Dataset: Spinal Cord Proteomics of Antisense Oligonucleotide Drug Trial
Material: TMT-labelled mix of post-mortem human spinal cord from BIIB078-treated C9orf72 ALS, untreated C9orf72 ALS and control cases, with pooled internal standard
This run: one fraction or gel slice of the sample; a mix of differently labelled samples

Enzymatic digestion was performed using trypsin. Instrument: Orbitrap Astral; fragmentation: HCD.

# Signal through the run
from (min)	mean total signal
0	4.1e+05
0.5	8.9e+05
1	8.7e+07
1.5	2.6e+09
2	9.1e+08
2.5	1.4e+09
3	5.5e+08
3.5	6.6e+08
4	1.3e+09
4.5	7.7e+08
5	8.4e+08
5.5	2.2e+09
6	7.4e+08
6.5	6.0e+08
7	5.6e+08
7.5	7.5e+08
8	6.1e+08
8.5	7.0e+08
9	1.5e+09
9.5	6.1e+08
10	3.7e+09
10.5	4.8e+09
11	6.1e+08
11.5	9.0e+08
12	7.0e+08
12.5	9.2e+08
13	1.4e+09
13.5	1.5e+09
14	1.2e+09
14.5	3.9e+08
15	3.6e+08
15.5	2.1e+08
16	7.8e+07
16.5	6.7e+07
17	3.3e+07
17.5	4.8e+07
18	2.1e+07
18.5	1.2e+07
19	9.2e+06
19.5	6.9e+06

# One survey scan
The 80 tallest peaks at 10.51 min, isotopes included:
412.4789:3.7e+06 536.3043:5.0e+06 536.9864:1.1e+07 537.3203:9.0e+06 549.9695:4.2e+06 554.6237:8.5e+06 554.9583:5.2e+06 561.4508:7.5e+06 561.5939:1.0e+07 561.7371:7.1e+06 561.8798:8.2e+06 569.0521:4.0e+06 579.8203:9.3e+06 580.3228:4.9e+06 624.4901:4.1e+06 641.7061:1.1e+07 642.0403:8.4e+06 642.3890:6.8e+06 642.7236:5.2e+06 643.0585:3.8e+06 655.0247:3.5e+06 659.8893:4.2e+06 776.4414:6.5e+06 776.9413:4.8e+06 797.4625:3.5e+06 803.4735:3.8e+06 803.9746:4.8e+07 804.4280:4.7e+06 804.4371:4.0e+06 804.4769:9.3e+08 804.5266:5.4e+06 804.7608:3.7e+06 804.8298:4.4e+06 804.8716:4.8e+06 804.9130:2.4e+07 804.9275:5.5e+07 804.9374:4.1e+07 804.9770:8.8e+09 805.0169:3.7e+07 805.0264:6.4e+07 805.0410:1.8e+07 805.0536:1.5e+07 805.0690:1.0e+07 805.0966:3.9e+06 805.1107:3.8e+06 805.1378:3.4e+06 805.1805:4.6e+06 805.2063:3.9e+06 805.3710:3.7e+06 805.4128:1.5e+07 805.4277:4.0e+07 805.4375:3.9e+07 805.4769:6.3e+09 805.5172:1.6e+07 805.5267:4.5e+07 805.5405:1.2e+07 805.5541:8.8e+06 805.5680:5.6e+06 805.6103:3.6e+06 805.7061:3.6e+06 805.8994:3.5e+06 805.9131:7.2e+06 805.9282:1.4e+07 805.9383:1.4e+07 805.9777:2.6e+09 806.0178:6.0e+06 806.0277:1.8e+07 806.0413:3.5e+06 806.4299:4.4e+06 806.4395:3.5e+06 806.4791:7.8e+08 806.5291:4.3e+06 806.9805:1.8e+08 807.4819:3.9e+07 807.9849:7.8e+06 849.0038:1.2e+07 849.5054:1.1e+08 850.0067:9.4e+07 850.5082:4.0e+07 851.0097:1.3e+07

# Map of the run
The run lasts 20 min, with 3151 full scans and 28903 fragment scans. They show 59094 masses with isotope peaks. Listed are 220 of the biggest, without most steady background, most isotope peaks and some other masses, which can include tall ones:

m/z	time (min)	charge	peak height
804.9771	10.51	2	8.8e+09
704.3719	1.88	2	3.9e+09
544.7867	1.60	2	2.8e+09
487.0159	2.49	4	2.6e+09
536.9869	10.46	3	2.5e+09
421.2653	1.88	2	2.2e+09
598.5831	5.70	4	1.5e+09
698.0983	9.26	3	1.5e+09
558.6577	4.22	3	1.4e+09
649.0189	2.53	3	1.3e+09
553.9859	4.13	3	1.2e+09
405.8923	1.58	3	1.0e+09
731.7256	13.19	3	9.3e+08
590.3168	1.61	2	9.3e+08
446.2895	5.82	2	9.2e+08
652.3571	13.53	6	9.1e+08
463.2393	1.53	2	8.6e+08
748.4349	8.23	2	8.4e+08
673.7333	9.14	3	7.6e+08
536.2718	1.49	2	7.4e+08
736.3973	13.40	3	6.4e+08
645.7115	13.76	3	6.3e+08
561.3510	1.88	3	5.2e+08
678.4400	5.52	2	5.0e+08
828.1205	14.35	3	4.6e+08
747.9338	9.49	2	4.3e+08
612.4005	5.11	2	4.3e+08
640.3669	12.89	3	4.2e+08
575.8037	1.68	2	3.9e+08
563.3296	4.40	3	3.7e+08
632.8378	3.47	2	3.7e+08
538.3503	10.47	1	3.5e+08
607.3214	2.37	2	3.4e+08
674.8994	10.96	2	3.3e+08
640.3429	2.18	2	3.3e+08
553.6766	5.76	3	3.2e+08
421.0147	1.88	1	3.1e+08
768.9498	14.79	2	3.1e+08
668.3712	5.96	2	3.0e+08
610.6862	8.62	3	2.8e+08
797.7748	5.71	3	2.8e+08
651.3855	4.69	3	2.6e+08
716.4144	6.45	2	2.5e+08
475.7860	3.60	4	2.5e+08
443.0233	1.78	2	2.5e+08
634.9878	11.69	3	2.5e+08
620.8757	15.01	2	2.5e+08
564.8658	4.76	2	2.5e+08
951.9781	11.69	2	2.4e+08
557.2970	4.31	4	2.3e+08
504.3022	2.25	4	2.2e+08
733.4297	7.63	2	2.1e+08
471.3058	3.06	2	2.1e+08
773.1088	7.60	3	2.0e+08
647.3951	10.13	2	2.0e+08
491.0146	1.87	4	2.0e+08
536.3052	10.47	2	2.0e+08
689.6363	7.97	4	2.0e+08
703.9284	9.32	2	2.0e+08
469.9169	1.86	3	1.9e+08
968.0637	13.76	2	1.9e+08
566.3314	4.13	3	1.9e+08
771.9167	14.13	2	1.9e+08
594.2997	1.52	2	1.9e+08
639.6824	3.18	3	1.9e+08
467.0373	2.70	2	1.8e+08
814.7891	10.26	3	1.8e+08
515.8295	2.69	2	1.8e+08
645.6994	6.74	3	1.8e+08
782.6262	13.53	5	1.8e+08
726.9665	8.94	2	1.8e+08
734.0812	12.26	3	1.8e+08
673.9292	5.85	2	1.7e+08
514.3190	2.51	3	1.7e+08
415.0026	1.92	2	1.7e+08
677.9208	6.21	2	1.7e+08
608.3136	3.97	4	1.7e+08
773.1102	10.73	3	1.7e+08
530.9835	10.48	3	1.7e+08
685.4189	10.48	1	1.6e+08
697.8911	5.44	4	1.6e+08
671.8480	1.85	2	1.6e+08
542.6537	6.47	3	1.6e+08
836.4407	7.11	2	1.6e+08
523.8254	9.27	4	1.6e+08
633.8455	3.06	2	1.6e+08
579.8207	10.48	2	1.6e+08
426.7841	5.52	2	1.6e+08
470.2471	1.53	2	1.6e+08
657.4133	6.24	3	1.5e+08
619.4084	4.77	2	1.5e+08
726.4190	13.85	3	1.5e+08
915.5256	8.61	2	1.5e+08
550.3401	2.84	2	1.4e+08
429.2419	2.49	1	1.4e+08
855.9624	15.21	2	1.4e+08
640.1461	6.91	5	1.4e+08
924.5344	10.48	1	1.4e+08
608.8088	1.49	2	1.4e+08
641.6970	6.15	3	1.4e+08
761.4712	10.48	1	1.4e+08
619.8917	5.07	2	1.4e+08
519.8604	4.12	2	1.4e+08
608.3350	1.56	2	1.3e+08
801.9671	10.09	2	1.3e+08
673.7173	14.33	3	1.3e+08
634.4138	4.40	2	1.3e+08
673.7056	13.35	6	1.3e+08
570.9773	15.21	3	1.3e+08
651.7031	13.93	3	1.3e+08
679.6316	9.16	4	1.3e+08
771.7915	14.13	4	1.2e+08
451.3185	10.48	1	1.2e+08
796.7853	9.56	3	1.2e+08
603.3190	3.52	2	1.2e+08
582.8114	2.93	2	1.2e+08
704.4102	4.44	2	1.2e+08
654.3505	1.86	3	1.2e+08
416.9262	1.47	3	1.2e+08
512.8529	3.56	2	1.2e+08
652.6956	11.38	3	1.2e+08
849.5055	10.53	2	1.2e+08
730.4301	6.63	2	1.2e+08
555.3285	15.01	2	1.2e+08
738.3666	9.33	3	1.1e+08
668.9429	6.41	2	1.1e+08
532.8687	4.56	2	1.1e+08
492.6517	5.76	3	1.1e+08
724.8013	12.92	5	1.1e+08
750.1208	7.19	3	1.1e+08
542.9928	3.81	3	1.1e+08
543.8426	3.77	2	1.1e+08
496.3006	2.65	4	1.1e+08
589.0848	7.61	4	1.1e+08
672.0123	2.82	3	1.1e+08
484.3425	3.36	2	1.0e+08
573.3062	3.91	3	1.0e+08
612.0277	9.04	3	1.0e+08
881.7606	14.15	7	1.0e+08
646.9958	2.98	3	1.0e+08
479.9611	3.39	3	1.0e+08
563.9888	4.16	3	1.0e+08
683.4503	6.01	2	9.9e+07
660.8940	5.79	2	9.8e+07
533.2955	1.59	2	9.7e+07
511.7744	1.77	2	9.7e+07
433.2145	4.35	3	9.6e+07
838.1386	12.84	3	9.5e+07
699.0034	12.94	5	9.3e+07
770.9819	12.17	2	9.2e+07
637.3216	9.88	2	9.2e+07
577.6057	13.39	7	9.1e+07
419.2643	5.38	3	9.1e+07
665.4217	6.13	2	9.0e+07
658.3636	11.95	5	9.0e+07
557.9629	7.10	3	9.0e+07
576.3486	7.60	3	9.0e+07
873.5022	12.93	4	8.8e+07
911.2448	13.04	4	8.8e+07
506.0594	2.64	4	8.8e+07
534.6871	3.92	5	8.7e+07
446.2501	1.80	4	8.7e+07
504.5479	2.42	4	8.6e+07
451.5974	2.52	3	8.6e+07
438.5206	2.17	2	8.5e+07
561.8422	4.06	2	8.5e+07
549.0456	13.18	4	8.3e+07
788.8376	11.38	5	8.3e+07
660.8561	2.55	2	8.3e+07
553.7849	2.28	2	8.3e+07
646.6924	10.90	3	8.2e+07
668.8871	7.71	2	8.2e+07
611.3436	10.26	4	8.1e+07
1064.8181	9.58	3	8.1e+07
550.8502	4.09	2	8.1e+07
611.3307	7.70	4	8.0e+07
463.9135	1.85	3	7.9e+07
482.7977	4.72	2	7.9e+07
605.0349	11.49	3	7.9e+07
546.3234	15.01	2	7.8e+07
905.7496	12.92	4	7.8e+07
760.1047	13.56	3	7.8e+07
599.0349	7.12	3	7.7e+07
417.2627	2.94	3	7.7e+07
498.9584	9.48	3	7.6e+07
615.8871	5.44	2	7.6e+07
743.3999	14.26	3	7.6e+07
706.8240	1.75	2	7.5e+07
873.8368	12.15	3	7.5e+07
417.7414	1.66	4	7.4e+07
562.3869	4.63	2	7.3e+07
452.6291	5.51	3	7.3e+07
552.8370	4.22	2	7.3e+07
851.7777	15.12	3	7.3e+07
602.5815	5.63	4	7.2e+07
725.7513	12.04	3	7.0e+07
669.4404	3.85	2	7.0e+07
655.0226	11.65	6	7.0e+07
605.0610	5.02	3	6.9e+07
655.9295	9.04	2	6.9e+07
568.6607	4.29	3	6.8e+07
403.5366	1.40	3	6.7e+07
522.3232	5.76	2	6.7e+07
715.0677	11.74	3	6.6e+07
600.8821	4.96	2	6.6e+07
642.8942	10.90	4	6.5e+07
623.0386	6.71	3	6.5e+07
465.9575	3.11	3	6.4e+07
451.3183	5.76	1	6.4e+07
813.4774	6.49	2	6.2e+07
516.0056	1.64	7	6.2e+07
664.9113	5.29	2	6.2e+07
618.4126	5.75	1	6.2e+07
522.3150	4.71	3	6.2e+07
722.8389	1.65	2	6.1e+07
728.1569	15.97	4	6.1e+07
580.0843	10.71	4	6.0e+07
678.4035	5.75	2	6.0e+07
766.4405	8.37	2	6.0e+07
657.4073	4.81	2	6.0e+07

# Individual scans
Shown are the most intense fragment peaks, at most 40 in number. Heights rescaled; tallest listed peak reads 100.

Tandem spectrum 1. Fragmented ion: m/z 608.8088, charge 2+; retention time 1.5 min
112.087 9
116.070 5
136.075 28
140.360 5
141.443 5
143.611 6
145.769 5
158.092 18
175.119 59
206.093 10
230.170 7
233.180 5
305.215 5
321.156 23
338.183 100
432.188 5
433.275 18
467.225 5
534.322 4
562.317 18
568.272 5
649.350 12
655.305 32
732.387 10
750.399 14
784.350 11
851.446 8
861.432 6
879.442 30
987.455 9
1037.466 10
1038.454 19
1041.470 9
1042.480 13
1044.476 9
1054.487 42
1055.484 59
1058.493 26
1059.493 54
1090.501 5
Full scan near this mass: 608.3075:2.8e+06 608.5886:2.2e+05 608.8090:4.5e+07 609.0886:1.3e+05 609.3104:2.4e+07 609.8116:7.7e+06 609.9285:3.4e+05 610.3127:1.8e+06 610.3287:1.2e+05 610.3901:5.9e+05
Interpretation: (tmtpro)-QESTEYR
Match probability: 99%
Protein: Vimentin (VIM, P08670)
Ions assigned: 175.119 (y1); 338.183 (y2); 467.225 (y3); 568.272 (y4); 655.305 (y5); 784.350 (y6); 433.275 (b1); 562.317 (b2); 649.350 (b3); 750.399 (b4); 879.442 (b5); 158.092 (y1-NH3); 321.156 (y2-NH3); 732.387 (b4-H2O); 861.432 (b5-H2O); 534.322 (a2); 851.446 (a5); 112.087 (Imm-R-NH3); 136.075 (Imm-Y); 305.215 (tag ion)

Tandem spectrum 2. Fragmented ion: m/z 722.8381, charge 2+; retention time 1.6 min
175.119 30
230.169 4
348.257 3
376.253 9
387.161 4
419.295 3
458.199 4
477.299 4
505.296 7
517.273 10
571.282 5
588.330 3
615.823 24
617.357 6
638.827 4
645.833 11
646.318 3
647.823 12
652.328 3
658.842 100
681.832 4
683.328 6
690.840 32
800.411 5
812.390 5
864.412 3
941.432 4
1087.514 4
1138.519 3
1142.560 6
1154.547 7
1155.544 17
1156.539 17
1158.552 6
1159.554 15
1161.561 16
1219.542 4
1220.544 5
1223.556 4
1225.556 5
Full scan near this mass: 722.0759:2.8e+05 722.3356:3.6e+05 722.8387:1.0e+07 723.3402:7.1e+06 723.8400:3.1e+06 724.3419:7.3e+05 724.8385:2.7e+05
Interpretation: (tmtpro)-AEM(ox)M(ox)ELNDR
Match probability: 99%
Protein: Glial fibrillary acidic protein (GFAP, P14136)
Ions assigned: 175.119 (y1); 517.273 (y4); 646.318 (y5); 376.253 (b1); 505.296 (b2); 652.328 (b3); 1155.544 (b7); 387.161 (y3-NH3); 588.330 (b3-CH4SO); 864.412 (b5-CH4SO); 1138.519 (b7-NH3); 348.257 (a1); 477.299 (a2); 690.840 (prec-CH4SO++); 1156.539 (b7 isotope)

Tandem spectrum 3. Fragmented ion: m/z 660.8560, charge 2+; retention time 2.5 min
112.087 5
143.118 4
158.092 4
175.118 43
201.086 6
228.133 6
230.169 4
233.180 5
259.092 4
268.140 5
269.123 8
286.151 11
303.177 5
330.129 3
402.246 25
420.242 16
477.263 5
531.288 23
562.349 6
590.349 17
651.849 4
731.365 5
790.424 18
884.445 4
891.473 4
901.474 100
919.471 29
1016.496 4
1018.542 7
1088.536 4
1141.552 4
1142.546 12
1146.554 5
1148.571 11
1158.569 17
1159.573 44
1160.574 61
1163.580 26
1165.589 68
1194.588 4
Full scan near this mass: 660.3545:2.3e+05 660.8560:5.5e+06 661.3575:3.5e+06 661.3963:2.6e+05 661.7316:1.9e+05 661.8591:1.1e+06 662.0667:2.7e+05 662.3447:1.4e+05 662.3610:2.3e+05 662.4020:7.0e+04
Interpretation: (tmtpro)-DGLAEEVQR
Match probability: 99%
Protein: Alpha-internexin (INA, Q16352)
Ions assigned: 175.118 (y1); 303.177 (y2); 402.246 (y3); 531.288 (y4); 731.365 (y6); 901.474 (y8); 420.242 (b1); 477.263 (b2); 590.349 (b3); 790.424 (b5); 919.471 (b6); 1018.542 (b7); 158.092 (y1-NH3); 286.151 (y2-NH3); 884.445 (y8-NH3); 562.349 (a3); 891.473 (a6); 651.849 (prec-H2O++); 201.086 (int(AE)); 228.133 (int(VQ)); 259.092 (int(EE)); 330.129 (int(AEE)); 112.087 (Imm-R-NH3)

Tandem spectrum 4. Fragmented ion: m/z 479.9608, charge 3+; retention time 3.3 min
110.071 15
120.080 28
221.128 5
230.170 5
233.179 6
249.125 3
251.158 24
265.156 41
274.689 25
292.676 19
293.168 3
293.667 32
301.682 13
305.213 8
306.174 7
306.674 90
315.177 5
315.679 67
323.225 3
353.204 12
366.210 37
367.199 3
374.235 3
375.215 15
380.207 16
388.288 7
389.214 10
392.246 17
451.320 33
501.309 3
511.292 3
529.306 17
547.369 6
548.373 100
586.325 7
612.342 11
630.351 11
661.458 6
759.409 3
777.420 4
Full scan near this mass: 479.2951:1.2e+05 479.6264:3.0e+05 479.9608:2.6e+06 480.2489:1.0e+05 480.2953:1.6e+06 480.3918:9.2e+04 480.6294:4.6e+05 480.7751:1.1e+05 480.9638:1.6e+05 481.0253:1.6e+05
Interpretation: (tmtpro)-SHTFLPK(tmtpro)
Match probability: 99%
Protein: 2',3'-cyclic-nucleotide 3'-phosphodiesterase (CNP, P09543)
Ions assigned: 451.320 (y1); 548.373 (y2); 274.689 (y2++); 661.458 (y3); 392.246 (b1); 529.306 (b2); 265.156 (b2++); 630.351 (b3); 315.679 (b3++); 777.420 (b4); 389.214 (b4++); 511.292 (b2-H2O); 612.342 (b3-H2O); 306.674 (b3-H2O++); 759.409 (b4-H2O); 380.207 (b4-H2O++); 501.309 (a2); 221.128 (int(TF-CO)); 249.125 (int(TF)); 110.071 (Imm-H); 120.080 (Imm-F); 305.213 (tag ion)

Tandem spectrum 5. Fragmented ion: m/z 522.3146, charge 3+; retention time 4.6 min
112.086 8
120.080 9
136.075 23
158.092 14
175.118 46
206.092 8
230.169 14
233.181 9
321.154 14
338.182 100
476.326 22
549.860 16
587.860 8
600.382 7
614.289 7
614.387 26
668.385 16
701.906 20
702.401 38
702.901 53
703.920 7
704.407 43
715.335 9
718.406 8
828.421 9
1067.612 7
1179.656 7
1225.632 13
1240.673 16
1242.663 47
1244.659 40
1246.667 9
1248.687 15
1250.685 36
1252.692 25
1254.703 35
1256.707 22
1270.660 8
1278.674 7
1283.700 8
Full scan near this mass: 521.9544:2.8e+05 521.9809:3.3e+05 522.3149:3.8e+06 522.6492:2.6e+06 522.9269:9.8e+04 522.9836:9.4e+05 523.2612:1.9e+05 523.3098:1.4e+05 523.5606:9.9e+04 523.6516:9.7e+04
Interpretation: (tmtpro)-K(tmtpro)LTFEYR
Match probability: 99%
Protein: Serine/threonine-protein phosphatase 2A activator (PTPA, Q15257)
Ions assigned: 175.118 (y1); 338.182 (y2); 614.289 (y4); 715.335 (y5); 828.421 (y6); 476.326 (b3++); 549.860 (b4++); 614.387 (b5++); 158.092 (y1-NH3); 321.154 (y2-NH3); 112.086 (Imm-R-NH3); 120.080 (Imm-F); 136.075 (Imm-Y)

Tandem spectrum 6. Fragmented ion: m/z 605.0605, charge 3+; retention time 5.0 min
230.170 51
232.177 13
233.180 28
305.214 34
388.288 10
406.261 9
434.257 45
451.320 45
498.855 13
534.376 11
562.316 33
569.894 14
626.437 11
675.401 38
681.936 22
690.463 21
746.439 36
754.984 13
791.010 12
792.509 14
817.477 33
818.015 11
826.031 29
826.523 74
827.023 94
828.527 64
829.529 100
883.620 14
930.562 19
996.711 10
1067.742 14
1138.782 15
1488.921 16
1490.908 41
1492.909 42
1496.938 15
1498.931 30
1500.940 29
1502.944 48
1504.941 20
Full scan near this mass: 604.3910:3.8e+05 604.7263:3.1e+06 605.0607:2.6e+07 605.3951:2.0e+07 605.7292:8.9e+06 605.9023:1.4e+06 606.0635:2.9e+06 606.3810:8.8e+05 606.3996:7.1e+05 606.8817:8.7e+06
Interpretation: (tmtpro)-EQLAALK(tmtpro)K(tmtpro)
Match probability: 99%
Protein: ATPase inhibitor, mitochondrial (ATP5IF1, Q9UII2)
Ions assigned: 451.320 (y1); 883.620 (y2); 996.711 (y3); 498.855 (y3++); 1067.742 (y4); 534.376 (y4++); 1138.782 (y5); 569.894 (y5++); 626.437 (y6++); 690.463 (y7++); 434.257 (b1); 562.316 (b2); 675.401 (b3); 746.439 (b4); 817.477 (b5); 930.562 (b6); 681.936 (b7++); 406.261 (a1); 305.214 (tag ion)

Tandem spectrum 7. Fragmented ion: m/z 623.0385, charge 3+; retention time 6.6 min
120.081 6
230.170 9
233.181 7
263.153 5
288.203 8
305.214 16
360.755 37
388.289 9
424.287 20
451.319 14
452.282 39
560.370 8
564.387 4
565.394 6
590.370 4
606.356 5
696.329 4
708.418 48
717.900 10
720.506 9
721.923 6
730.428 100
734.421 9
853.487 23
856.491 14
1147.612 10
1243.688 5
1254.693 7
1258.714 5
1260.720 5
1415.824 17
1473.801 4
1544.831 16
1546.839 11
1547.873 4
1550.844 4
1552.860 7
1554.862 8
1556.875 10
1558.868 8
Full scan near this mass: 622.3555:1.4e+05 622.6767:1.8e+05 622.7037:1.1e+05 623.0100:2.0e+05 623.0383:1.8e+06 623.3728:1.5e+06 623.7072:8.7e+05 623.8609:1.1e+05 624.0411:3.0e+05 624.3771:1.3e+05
Interpretation: (tmtpro)-FPGQLNADLRK(tmtpro)
Match probability: 98%
Protein: Tubulin beta-2A chain (TUBB2A, Q13885) (or a close relative)
Ions assigned: 451.319 (y1); 720.506 (y3); 360.755 (y3++); 1415.824 (y10); 708.418 (y10++); 452.282 (b1); 606.356 (b3); 734.421 (b4); 1147.612 (b8); 424.287 (a1); 120.081 (Imm-F); 305.214 (tag ion)

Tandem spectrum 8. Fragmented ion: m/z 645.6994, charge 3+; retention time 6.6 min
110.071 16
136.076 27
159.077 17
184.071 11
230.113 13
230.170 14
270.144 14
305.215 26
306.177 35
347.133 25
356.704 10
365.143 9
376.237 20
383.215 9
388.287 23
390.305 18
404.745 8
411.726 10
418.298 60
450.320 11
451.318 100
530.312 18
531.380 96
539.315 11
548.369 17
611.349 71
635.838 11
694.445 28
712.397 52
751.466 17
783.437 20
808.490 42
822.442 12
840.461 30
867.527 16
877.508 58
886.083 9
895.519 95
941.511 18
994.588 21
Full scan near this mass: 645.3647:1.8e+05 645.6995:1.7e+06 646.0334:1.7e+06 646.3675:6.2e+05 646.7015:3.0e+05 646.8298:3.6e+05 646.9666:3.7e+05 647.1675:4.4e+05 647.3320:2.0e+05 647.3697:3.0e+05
Interpretation: (tmtpro)-IIYGGSVTGATC(cam)K(tmtpro)
Match probability: 99%
Protein: Triosephosphate isomerase (TPI1, P60174)
Ions assigned: 451.318 (y1); 611.349 (y2); 306.177 (y2++); 712.397 (y3); 356.704 (y3++); 783.437 (y4); 840.461 (y5); 941.511 (y6); 418.298 (b1); 531.380 (b2); 694.445 (b3); 751.466 (b4); 808.490 (b5); 895.519 (b6); 994.588 (b7); 383.215 (y4-H2O++); 822.442 (y5-H2O); 411.726 (y5-H2O++); 877.508 (b6-H2O); 390.305 (a1); 867.527 (a6); 159.077 (int(TG)); 230.113 (int(TGA)); 365.143 (int(YGGS)); 136.076 (Imm-Y); 305.215 (tag ion)

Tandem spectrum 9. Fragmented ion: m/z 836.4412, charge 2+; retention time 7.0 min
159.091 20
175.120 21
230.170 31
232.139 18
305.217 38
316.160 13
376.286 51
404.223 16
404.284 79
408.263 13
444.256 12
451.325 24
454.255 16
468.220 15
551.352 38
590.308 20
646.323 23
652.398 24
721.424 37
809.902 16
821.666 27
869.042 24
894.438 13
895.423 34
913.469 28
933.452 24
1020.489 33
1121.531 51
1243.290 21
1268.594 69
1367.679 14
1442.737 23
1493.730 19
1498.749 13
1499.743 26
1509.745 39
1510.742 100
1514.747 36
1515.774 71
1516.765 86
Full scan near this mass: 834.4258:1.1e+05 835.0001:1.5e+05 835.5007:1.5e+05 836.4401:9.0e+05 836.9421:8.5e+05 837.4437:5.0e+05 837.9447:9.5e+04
Interpretation: (tmtpro)-VFTSWTGGGAAASR
Match probability: 99%
Protein: Protease 1 (P15636, Achromobacter lyticus), a common contaminant
Ions assigned: 175.120 (y1); 404.223 (y4); 646.323 (y8); 933.452 (y10); 1020.489 (y11); 1121.531 (y12); 1268.594 (y13); 404.284 (b1); 551.352 (b2); 652.398 (b3); 316.160 (y3-NH3); 721.424 (b4-H2O); 376.286 (a1); 159.091 (Imm-W)

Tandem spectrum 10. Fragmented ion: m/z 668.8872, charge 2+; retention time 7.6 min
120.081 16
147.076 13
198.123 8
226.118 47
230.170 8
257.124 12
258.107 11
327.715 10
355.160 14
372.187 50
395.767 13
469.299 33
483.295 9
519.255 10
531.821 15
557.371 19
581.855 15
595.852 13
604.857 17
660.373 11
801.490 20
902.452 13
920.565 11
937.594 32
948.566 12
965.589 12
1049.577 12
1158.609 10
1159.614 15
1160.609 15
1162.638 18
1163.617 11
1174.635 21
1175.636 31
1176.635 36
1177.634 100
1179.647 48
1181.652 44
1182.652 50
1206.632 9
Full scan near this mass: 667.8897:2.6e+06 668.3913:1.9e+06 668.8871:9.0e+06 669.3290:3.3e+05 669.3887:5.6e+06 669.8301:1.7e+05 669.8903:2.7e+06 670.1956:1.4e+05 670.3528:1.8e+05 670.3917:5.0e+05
Interpretation: (tmtpro)-IRPFFPQQ
Match probability: 99%
Protein: Fibrinogen beta chain (FGB, P02675)
Ions assigned: 147.076 (y1); 372.187 (y3); 519.255 (y4); 965.589 (b5); 483.295 (b5++); 531.821 (b6++); 595.852 (b7++); 257.124 (y2-H2O); 258.107 (y2-NH3); 355.160 (y3-NH3); 902.452 (y7-NH3); 557.371 (b2-NH3); 801.490 (b4-NH3); 948.566 (b5-NH3); 937.594 (a5); 660.373 (prec-NH3++); 120.081 (Imm-F)

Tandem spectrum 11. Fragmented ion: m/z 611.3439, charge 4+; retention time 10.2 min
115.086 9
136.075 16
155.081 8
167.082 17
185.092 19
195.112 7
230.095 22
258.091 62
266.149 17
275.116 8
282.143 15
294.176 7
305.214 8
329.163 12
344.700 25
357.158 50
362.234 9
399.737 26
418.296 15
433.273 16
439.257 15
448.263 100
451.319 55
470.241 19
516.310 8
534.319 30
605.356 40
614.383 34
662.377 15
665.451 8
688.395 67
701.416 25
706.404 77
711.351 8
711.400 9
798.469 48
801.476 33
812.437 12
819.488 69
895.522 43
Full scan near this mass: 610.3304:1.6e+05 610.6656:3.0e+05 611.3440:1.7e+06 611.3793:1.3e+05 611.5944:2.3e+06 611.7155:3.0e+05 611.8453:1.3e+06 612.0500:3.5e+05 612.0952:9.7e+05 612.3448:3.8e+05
Interpretation: (tmtpro)-GATATLPC(cam)VLGTTPPSYK(tmtpro)
Match probability: 99%
Protein: Hyaluronan and proteoglycan link protein 2 (HAPLN2, Q9GZV7)
Ions assigned: 451.319 (y1); 614.383 (y2); 701.416 (y3); 798.469 (y4); 399.737 (y4++); 895.522 (y5); 448.263 (y5++); 812.437 (y12++); 362.234 (b1); 433.273 (b2); 534.319 (b3); 605.356 (b4); 706.404 (b5); 819.488 (b6); 439.257 (y5-H2O++); 516.310 (b3-H2O); 688.395 (b5-H2O); 801.476 (b6-H2O); 167.082 (int(PS-H2O)); 185.092 (int(PS)); 195.112 (int(PP)); 230.095 (int(PC(cam)-CO)); 258.091 (int(PC(cam))); 282.143 (int(PPS)); 357.158 (int(PC(cam)V)); 470.241 (int(LPC(cam)V)); 136.075 (Imm-Y); 305.214 (tag ion)

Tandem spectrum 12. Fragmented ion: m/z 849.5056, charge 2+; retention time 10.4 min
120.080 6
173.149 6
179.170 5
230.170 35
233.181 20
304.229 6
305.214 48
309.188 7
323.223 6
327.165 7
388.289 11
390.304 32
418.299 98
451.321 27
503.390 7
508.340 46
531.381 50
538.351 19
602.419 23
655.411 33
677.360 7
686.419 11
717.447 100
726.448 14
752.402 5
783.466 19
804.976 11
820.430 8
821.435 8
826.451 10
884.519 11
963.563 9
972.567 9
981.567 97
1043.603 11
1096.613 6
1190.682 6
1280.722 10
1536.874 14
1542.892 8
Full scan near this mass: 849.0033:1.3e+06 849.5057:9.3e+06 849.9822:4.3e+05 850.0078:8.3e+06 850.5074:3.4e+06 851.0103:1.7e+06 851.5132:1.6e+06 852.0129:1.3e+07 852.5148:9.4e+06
Interpretation: (tmtpro)-LLADPTGAFGK(tmtpro)
Match probability: 99%
Protein: Peroxiredoxin-5, mitochondrial (PRDX5, P30044)
Ions assigned: 451.321 (y1); 508.340 (y2); 655.411 (y3); 726.448 (y4); 783.466 (y5); 884.519 (y6); 981.567 (y7); 1096.613 (y8); 1280.722 (y10); 418.299 (b1); 531.381 (b2); 602.419 (b3); 717.447 (b4); 972.567 (b7); 1043.603 (b8); 1190.682 (b9); 963.563 (y7-H2O); 390.304 (a1); 503.390 (a2); 327.165 (int(PTGA)); 120.080 (Imm-F); 305.214 (tag ion)

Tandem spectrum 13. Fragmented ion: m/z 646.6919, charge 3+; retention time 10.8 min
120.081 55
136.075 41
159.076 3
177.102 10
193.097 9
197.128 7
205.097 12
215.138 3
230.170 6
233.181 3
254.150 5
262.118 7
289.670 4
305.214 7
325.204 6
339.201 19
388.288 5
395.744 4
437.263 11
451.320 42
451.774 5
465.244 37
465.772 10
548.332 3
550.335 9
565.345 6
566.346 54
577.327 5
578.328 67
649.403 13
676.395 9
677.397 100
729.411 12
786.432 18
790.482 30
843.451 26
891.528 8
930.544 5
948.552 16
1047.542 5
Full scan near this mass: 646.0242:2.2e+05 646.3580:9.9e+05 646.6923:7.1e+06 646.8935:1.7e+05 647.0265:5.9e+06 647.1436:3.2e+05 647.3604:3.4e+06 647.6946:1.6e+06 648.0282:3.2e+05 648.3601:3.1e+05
Interpretation: (tmtpro)-C(cam)LVLTGFGGYDK(tmtpro)
Match probability: 99%
Protein: Synaptic vesicle membrane protein VAT-1 homolog (VAT1, Q99536)
Ions assigned: 451.320 (y1); 566.346 (y2); 729.411 (y3); 786.432 (y4); 843.451 (y5); 1047.542 (y7); 465.244 (b1); 578.328 (b2); 677.397 (b3); 790.482 (b4); 891.528 (b5); 948.552 (b6); 548.332 (y2-H2O); 930.544 (b6-H2O); 550.335 (a2); 649.403 (a3); 159.076 (int(TG)); 177.102 (int(GF-CO)); 197.128 (int(LT-H2O)); 205.097 (int(GF)); 215.138 (int(LT)); 262.118 (int(GFG)); 120.081 (Imm-F); 136.075 (Imm-Y); 305.214 (tag ion)

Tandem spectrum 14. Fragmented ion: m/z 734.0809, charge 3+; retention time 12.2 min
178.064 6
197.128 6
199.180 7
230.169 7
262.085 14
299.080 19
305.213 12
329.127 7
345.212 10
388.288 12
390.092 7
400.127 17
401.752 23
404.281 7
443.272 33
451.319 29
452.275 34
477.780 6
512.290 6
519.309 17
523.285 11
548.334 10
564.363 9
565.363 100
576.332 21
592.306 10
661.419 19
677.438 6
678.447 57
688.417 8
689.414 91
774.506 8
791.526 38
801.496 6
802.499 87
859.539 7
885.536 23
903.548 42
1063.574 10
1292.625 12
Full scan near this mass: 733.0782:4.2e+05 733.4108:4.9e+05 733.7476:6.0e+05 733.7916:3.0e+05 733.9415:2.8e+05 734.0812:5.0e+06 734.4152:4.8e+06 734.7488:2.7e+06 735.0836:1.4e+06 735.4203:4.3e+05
Interpretation: (tmtpro)-VDGLLTC(cam)C(cam)SVLINK(tmtpro)
Match probability: 99%
Protein: N(G),N(G)-dimethylarginine dimethylaminohydrolase 1 (DDAH1, O94760)
Ions assigned: 451.319 (y1); 565.363 (y2); 678.447 (y3); 791.526 (y4); 404.281 (b1); 519.309 (b2); 576.332 (b3); 689.414 (b4); 802.499 (b5); 903.548 (b6); 1063.574 (b7); 661.419 (y3-NH3); 774.506 (y4-NH3); 885.536 (b6-H2O); 1292.625 (b9-H2O); 548.334 (a3); 262.085 (int(TC(cam))); 305.213 (tag ion)

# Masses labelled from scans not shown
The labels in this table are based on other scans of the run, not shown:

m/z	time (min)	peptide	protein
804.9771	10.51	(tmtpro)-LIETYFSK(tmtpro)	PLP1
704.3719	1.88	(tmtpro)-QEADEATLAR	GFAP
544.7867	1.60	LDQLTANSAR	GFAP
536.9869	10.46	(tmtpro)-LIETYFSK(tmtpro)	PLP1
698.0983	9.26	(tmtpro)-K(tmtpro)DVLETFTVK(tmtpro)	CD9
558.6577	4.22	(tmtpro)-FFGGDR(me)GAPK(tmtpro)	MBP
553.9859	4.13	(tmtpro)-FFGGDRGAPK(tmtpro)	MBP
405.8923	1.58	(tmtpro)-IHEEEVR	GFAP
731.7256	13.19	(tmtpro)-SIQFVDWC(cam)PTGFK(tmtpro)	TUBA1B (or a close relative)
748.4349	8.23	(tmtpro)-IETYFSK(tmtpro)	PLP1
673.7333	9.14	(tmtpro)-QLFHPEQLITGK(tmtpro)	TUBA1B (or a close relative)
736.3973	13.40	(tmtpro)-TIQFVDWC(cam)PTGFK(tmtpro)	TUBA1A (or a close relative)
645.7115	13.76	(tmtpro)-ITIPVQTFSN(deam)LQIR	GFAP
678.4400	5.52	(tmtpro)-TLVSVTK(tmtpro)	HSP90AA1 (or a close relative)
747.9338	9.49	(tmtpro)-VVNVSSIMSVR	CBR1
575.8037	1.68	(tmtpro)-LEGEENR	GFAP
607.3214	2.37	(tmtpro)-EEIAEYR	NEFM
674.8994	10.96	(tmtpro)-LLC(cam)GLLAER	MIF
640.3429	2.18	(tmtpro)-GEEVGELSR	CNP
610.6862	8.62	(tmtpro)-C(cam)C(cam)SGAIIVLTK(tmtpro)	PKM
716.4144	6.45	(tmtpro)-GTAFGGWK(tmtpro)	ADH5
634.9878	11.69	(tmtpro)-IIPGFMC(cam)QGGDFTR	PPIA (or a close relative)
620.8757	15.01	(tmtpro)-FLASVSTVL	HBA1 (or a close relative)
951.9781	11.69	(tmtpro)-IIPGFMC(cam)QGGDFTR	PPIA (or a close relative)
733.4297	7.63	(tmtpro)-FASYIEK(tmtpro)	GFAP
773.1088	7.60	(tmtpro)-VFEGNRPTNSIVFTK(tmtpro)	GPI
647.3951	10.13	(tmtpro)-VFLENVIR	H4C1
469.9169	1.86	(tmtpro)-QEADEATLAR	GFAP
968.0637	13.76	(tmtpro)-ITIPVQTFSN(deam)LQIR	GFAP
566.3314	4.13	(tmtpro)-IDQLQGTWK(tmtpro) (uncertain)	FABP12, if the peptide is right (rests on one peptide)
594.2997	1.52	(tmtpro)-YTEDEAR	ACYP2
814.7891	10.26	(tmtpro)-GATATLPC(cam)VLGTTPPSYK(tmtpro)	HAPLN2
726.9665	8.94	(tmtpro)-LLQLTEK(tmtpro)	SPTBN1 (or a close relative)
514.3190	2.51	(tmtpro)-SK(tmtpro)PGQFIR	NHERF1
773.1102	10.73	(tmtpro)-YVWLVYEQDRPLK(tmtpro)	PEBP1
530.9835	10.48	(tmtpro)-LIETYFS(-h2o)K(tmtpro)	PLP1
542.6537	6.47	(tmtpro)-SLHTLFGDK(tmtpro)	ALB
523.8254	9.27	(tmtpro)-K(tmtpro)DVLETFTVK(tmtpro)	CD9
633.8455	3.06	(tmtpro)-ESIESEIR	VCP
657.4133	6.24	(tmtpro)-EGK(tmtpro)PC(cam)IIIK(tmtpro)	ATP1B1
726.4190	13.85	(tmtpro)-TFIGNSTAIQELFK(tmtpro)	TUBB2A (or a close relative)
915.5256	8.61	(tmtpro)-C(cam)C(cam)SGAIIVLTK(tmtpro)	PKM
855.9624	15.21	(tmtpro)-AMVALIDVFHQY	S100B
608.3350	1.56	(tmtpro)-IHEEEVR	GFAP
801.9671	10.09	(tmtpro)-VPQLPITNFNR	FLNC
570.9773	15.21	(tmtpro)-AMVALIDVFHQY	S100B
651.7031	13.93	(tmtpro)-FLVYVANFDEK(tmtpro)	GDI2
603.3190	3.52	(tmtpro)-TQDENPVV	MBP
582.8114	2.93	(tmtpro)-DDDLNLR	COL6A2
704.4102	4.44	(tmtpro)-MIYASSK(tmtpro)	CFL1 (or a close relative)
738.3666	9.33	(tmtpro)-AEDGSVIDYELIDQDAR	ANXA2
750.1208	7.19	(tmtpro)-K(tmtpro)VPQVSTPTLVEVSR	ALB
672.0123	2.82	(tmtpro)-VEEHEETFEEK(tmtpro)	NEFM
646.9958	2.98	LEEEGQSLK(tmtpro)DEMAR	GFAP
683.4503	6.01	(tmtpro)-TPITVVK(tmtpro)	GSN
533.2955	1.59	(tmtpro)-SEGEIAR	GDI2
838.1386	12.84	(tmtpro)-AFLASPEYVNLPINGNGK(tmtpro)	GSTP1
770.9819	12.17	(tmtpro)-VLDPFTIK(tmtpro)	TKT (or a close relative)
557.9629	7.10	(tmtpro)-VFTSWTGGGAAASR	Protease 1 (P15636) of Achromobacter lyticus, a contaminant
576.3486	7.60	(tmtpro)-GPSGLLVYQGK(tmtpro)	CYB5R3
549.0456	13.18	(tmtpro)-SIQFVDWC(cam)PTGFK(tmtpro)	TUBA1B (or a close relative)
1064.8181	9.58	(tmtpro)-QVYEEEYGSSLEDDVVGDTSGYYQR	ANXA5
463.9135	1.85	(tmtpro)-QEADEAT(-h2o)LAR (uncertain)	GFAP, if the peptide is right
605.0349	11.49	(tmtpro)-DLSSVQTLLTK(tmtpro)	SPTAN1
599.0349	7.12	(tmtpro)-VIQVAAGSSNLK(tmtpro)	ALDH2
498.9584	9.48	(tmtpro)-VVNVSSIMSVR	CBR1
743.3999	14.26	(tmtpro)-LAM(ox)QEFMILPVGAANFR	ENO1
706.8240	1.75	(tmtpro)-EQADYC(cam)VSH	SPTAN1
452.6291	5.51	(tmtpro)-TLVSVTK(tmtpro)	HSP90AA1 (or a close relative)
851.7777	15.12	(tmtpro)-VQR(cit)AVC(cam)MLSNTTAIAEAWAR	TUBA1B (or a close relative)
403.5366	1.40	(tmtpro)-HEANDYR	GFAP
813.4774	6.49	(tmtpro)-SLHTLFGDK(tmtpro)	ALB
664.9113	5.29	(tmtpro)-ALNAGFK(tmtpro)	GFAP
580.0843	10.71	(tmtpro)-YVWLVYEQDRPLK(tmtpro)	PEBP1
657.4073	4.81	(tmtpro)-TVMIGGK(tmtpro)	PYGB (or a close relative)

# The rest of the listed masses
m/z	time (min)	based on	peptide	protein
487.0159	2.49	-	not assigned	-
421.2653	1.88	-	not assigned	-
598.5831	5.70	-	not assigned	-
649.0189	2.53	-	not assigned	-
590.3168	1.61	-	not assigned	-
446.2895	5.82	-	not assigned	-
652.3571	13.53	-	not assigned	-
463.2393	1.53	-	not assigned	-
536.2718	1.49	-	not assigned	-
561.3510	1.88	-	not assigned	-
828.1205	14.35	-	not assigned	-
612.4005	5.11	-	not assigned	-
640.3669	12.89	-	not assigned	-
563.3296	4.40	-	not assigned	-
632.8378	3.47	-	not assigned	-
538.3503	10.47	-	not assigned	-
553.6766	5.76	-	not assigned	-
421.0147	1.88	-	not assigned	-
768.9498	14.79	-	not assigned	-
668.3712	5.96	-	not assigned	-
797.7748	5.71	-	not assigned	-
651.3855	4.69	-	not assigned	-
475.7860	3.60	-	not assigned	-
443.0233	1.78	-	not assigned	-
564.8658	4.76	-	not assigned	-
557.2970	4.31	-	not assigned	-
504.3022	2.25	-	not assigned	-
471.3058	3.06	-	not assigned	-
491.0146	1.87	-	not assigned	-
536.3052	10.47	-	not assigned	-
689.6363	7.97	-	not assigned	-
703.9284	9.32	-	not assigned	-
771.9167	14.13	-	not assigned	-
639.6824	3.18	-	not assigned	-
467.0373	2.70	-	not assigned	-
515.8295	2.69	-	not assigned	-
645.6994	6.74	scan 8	(tmtpro)-IIYGGSVTGATC(cam)K(tmtpro)	TPI1
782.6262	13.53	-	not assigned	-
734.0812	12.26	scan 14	(tmtpro)-VDGLLTC(cam)C(cam)SVLINK(tmtpro)	DDAH1
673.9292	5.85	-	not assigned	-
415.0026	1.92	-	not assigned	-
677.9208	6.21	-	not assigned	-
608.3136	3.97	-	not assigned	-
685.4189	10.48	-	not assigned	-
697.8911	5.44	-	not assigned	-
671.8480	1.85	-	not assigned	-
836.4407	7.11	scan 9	(tmtpro)-VFTSWTGGGAAASR	Protease 1 (P15636) of Achromobacter lyticus, a contaminant
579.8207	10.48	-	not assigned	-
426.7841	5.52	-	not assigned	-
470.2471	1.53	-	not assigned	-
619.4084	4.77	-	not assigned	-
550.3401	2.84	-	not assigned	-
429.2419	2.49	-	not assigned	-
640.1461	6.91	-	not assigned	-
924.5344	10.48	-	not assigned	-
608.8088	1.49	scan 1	(tmtpro)-QESTEYR	VIM
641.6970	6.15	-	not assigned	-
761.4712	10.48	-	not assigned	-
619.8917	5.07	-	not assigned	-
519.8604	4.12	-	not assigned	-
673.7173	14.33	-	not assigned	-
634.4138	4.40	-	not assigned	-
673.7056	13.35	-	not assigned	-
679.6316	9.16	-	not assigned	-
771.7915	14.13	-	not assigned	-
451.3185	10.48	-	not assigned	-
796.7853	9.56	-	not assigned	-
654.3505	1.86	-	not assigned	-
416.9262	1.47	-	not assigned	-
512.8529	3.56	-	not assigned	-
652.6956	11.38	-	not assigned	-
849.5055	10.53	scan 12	(tmtpro)-LLADPTGAFGK(tmtpro)	PRDX5
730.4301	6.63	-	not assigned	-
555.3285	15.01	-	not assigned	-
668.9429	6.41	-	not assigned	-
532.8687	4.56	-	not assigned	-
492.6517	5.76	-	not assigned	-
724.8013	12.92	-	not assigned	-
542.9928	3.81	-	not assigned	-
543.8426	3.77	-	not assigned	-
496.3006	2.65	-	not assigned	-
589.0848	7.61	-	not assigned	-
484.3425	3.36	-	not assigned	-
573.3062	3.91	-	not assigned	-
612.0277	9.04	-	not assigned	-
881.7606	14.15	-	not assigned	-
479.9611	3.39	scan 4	(tmtpro)-SHTFLPK(tmtpro)	CNP
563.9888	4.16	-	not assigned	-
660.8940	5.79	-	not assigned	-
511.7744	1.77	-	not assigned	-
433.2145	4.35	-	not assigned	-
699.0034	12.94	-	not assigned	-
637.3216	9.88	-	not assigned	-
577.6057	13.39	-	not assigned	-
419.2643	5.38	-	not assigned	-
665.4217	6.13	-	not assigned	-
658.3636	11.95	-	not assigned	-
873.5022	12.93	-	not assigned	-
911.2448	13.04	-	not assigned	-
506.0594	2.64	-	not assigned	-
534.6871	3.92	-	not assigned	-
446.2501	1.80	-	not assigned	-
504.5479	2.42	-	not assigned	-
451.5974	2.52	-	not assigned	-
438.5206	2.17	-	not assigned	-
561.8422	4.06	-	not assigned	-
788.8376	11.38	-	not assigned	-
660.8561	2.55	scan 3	(tmtpro)-DGLAEEVQR	INA
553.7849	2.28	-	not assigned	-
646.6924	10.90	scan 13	(tmtpro)-C(cam)LVLTGFGGYDK(tmtpro)	VAT1
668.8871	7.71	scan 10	(tmtpro)-IRPFFPQQ	FGB
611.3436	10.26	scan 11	(tmtpro)-GATATLPC(cam)VLGTTPPSYK(tmtpro)	HAPLN2
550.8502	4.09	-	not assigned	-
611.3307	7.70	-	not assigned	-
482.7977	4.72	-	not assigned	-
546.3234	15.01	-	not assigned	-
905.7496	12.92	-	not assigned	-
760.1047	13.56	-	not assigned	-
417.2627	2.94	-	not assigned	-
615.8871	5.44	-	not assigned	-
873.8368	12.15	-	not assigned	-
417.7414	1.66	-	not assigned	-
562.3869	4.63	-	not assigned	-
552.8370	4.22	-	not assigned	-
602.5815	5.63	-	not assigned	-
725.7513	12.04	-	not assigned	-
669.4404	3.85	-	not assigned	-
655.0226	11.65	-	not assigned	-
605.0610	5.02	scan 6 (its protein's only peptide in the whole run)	(tmtpro)-EQLAALK(tmtpro)K(tmtpro)	ATP5IF1 (rests on one peptide)
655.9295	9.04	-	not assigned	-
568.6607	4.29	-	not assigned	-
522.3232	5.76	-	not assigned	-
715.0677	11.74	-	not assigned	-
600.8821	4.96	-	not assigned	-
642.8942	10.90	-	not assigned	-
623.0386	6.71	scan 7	(tmtpro)-FPGQLNADLRK(tmtpro)	TUBB2A (or a close relative)
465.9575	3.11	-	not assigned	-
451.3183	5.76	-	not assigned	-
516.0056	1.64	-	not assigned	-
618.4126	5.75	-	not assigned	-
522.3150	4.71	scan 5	(tmtpro)-K(tmtpro)LTFEYR	PTPA
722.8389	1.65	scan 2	(tmtpro)-AEM(ox)M(ox)ELNDR	GFAP
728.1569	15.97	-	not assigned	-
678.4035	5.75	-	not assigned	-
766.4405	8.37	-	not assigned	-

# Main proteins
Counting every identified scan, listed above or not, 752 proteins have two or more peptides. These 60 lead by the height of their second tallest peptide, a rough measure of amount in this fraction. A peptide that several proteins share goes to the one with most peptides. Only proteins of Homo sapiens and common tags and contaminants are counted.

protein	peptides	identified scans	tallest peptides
Glial fibrillary acidic protein (GFAP, P14136)	43	82	3.9e+09 2.8e+09 1.0e+09
Myelin proteolipid protein (PLP1, P60201)	13	57	8.8e+09 8.4e+08 4.3e+07
Tubulin alpha-1B chain (TUBA1B, P68363) (or a close relative)	17	47	9.3e+08 7.6e+08 8.2e+07
Phosphatidylethanolamine-binding protein 1 (PEBP1, P30086)	5	12	1.5e+09 1.7e+08 1.5e+07
Myelin basic protein (MBP, P02686)	22	44	1.4e+09 1.2e+08 2.6e+07
Albumin (ALB, P02768)	24	43	1.6e+08 1.1e+08 4.6e+07
Neurofilament medium polypeptide (NEFM, P07197)	19	23	3.4e+08 1.1e+08 4.7e+07
2',3'-cyclic-nucleotide 3'-phosphodiesterase (CNP, P09543)	13	20	3.3e+08 1.0e+08 1.9e+07
Rab GDP dissociation inhibitor beta (GDI2, P50395)	7	10	1.3e+08 9.7e+07 3.2e+06
Spectrin alpha chain, non-erythrocytic 1 (SPTAN1, Q13813)	19	34	1.5e+08 7.9e+07 7.5e+07
Tubulin beta-2A chain (TUBB2A, Q13885)	23	31	1.5e+08 6.5e+07 4.6e+07
N(G),N(G)-dimethylarginine dimethylaminohydrolase 1 (DDAH1, O94760)	6	14	1.8e+08 5.4e+07 3.5e+07
L-lactate dehydrogenase B chain (LDHB, P07195)	5	11	5.4e+07 4.6e+07 5.4e+06
Synaptic vesicle membrane protein VAT-1 homolog (VAT1, Q99536)	7	9	8.2e+07 4.5e+07 4.3e+06
Fibrinogen beta chain (FGB, P02675)	6	7	8.2e+07 4.5e+07 3.0e+07
Glucose-6-phosphate isomerase (GPI, P06744)	5	7	2.0e+08 4.5e+07 4.4e+07
Neurofilament light polypeptide (NEFL, P07196)	12	15	4.8e+07 4.1e+07 5.9e+06
Spectrin beta chain, non-erythrocytic 1 (SPTBN1, Q01082)	18	23	1.8e+08 3.7e+07 8.3e+06
Collagen alpha-3(VI) chain (COL6A3, P12111)	16	25	4.9e+07 3.5e+07 2.2e+07
Cytoplasmic dynein 1 heavy chain 1 (DYNC1H1, Q14204)	27	36	3.7e+07 3.4e+07 2.2e+07
Heat shock cognate 71 kDa protein (HSPA8, P11142)	12	18	1.0e+08 3.2e+07 6.6e+06
NADH-cytochrome b5 reductase 3 (CYB5R3, P00387)	5	8	9.0e+07 2.9e+07 2.5e+06
Carbonyl reductase [NADPH] 1 (CBR1, P16152)	5	8	4.3e+08 2.7e+07 6.3e+06
Glyceraldehyde-3-phosphate dehydrogenase (GAPDH, P04406)	15	25	3.9e+07 2.6e+07 1.4e+07
Alpha-enolase (ENO1, P06733)	18	29	7.6e+07 2.4e+07 1.8e+07
Septin-11 (SEPTIN11, Q9NVA2)	7	12	4.4e+07 2.3e+07 5.1e+06
Collagen alpha-1(I) chain (COL1A1, P02452)	9	11	6.1e+07 2.3e+07 1.8e+07
Histone H4 (H4C1, P62805)	4	8	2.0e+08 2.3e+07 7.2e+06
Hemoglobin subunit alpha (HBA1, P69905)	17	19	2.5e+08 2.2e+07 1.2e+07
Filamin-C (FLNC, Q14315)	19	31	1.3e+08 2.0e+07 9.8e+06
Protease 1 (P15636, Achromobacter lyticus), a common contaminant	11	14	1.6e+08 1.9e+07 2.1e+06
Guanine nucleotide-binding protein G(i) subunit alpha-2 (GNAI2, P04899)	6	10	2.1e+07 1.9e+07 2.3e+06
Alpha-internexin (INA, Q16352)	3	7	8.3e+07 1.9e+07 1.2e+07
Hexokinase-1 (HK1, P19367)	3	7	3.1e+07 1.9e+07 2.4e+06
Hemoglobin subunit beta (HBB, P68871)	21	36	2.2e+07 1.8e+07 1.6e+07
Plectin (PLEC, Q15149)	32	39	1.9e+07 1.7e+07 1.4e+07
L-lactate dehydrogenase A chain (LDHA, P00338)	6	12	2.8e+07 1.7e+07 3.3e+06
Gamma-enolase (ENO2, P09104)	4	12	4.5e+07 1.7e+07 5.3e+06
Neuroblast differentiation-associated protein AHNAK (AHNAK, Q09666)	12	18	2.3e+07 1.6e+07 1.2e+07
Pyruvate kinase PKM (PKM, P14618)	9	14	2.8e+08 1.6e+07 8.1e+06
Hyaluronan and proteoglycan link protein 2 (HAPLN2, Q9GZV7)	7	14	1.8e+08 1.5e+07 6.5e+06
14-3-3 protein zeta/delta (YWHAZ, P63104)	3	6	4.4e+07 1.5e+07 2.0e+06
Microtubule-associated protein 1B (MAP1B, P46821)	18	27	2.6e+07 1.4e+07 7.1e+06
Alcohol dehydrogenase class-3 (ADH5, P11766)	4	6	2.5e+08 1.4e+07 7.4e+05
Acylphosphatase-2 (ACYP2, P14621)	3	3	1.9e+08 1.4e+07 5.7e+06
Heat shock protein HSP 90-alpha (HSP90AA1, P07900)	12	18	5.0e+08 1.3e+07 1.0e+07
Cytoplasmic aconitate hydratase (ACO1, P21399)	6	11	4.5e+07 1.3e+07 6.1e+06
Rab GDP dissociation inhibitor alpha (GDI1, P31150)	8	9	2.3e+07 1.3e+07 1.1e+07
D-3-phosphoglycerate dehydrogenase (PHGDH, O43175)	5	7	2.8e+07 1.3e+07 1.1e+06
Actin, cytoplasmic 2 (ACTG1, P63261) (or a close relative)	7	19	1.5e+07 1.2e+07 6.8e+06
Collagen alpha-2(VI) chain (COL6A2, P12110)	7	10	1.2e+08 1.2e+07 4.5e+06
T-complex protein 1 subunit alpha (TCP1, P17987)	6	10	4.1e+07 1.2e+07 1.4e+06
Catenin alpha-3 (CTNNA3, Q9UI47)	2	4	1.6e+07 1.2e+07
Vimentin (VIM, P08670)	13	15	1.4e+08 1.1e+07 9.2e+06
Neurofilament heavy polypeptide (NEFH, P12036)	9	11	9.0e+07 1.1e+07 9.3e+06
Immunoglobulin heavy constant gamma 2 (IGHG2, P01859)	5	9	2.1e+07 1.1e+07 6.9e+06
Aldo-keto reductase family 1 member B1 (AKR1B1, P15121)	2	4	4.8e+07 1.1e+07
Dihydropyrimidinase-related protein 5 (DPYSL5, Q9BPU6)	2	4	3.0e+07 1.1e+07
Myosin-9 (MYH9, P35579)	11	17	1.2e+07 1.0e+07 3.7e+06
Sodium/potassium-transporting ATPase subunit beta-1 (ATP1B1, P05026)	4	6	1.5e+08 9.8e+06 7.2e+05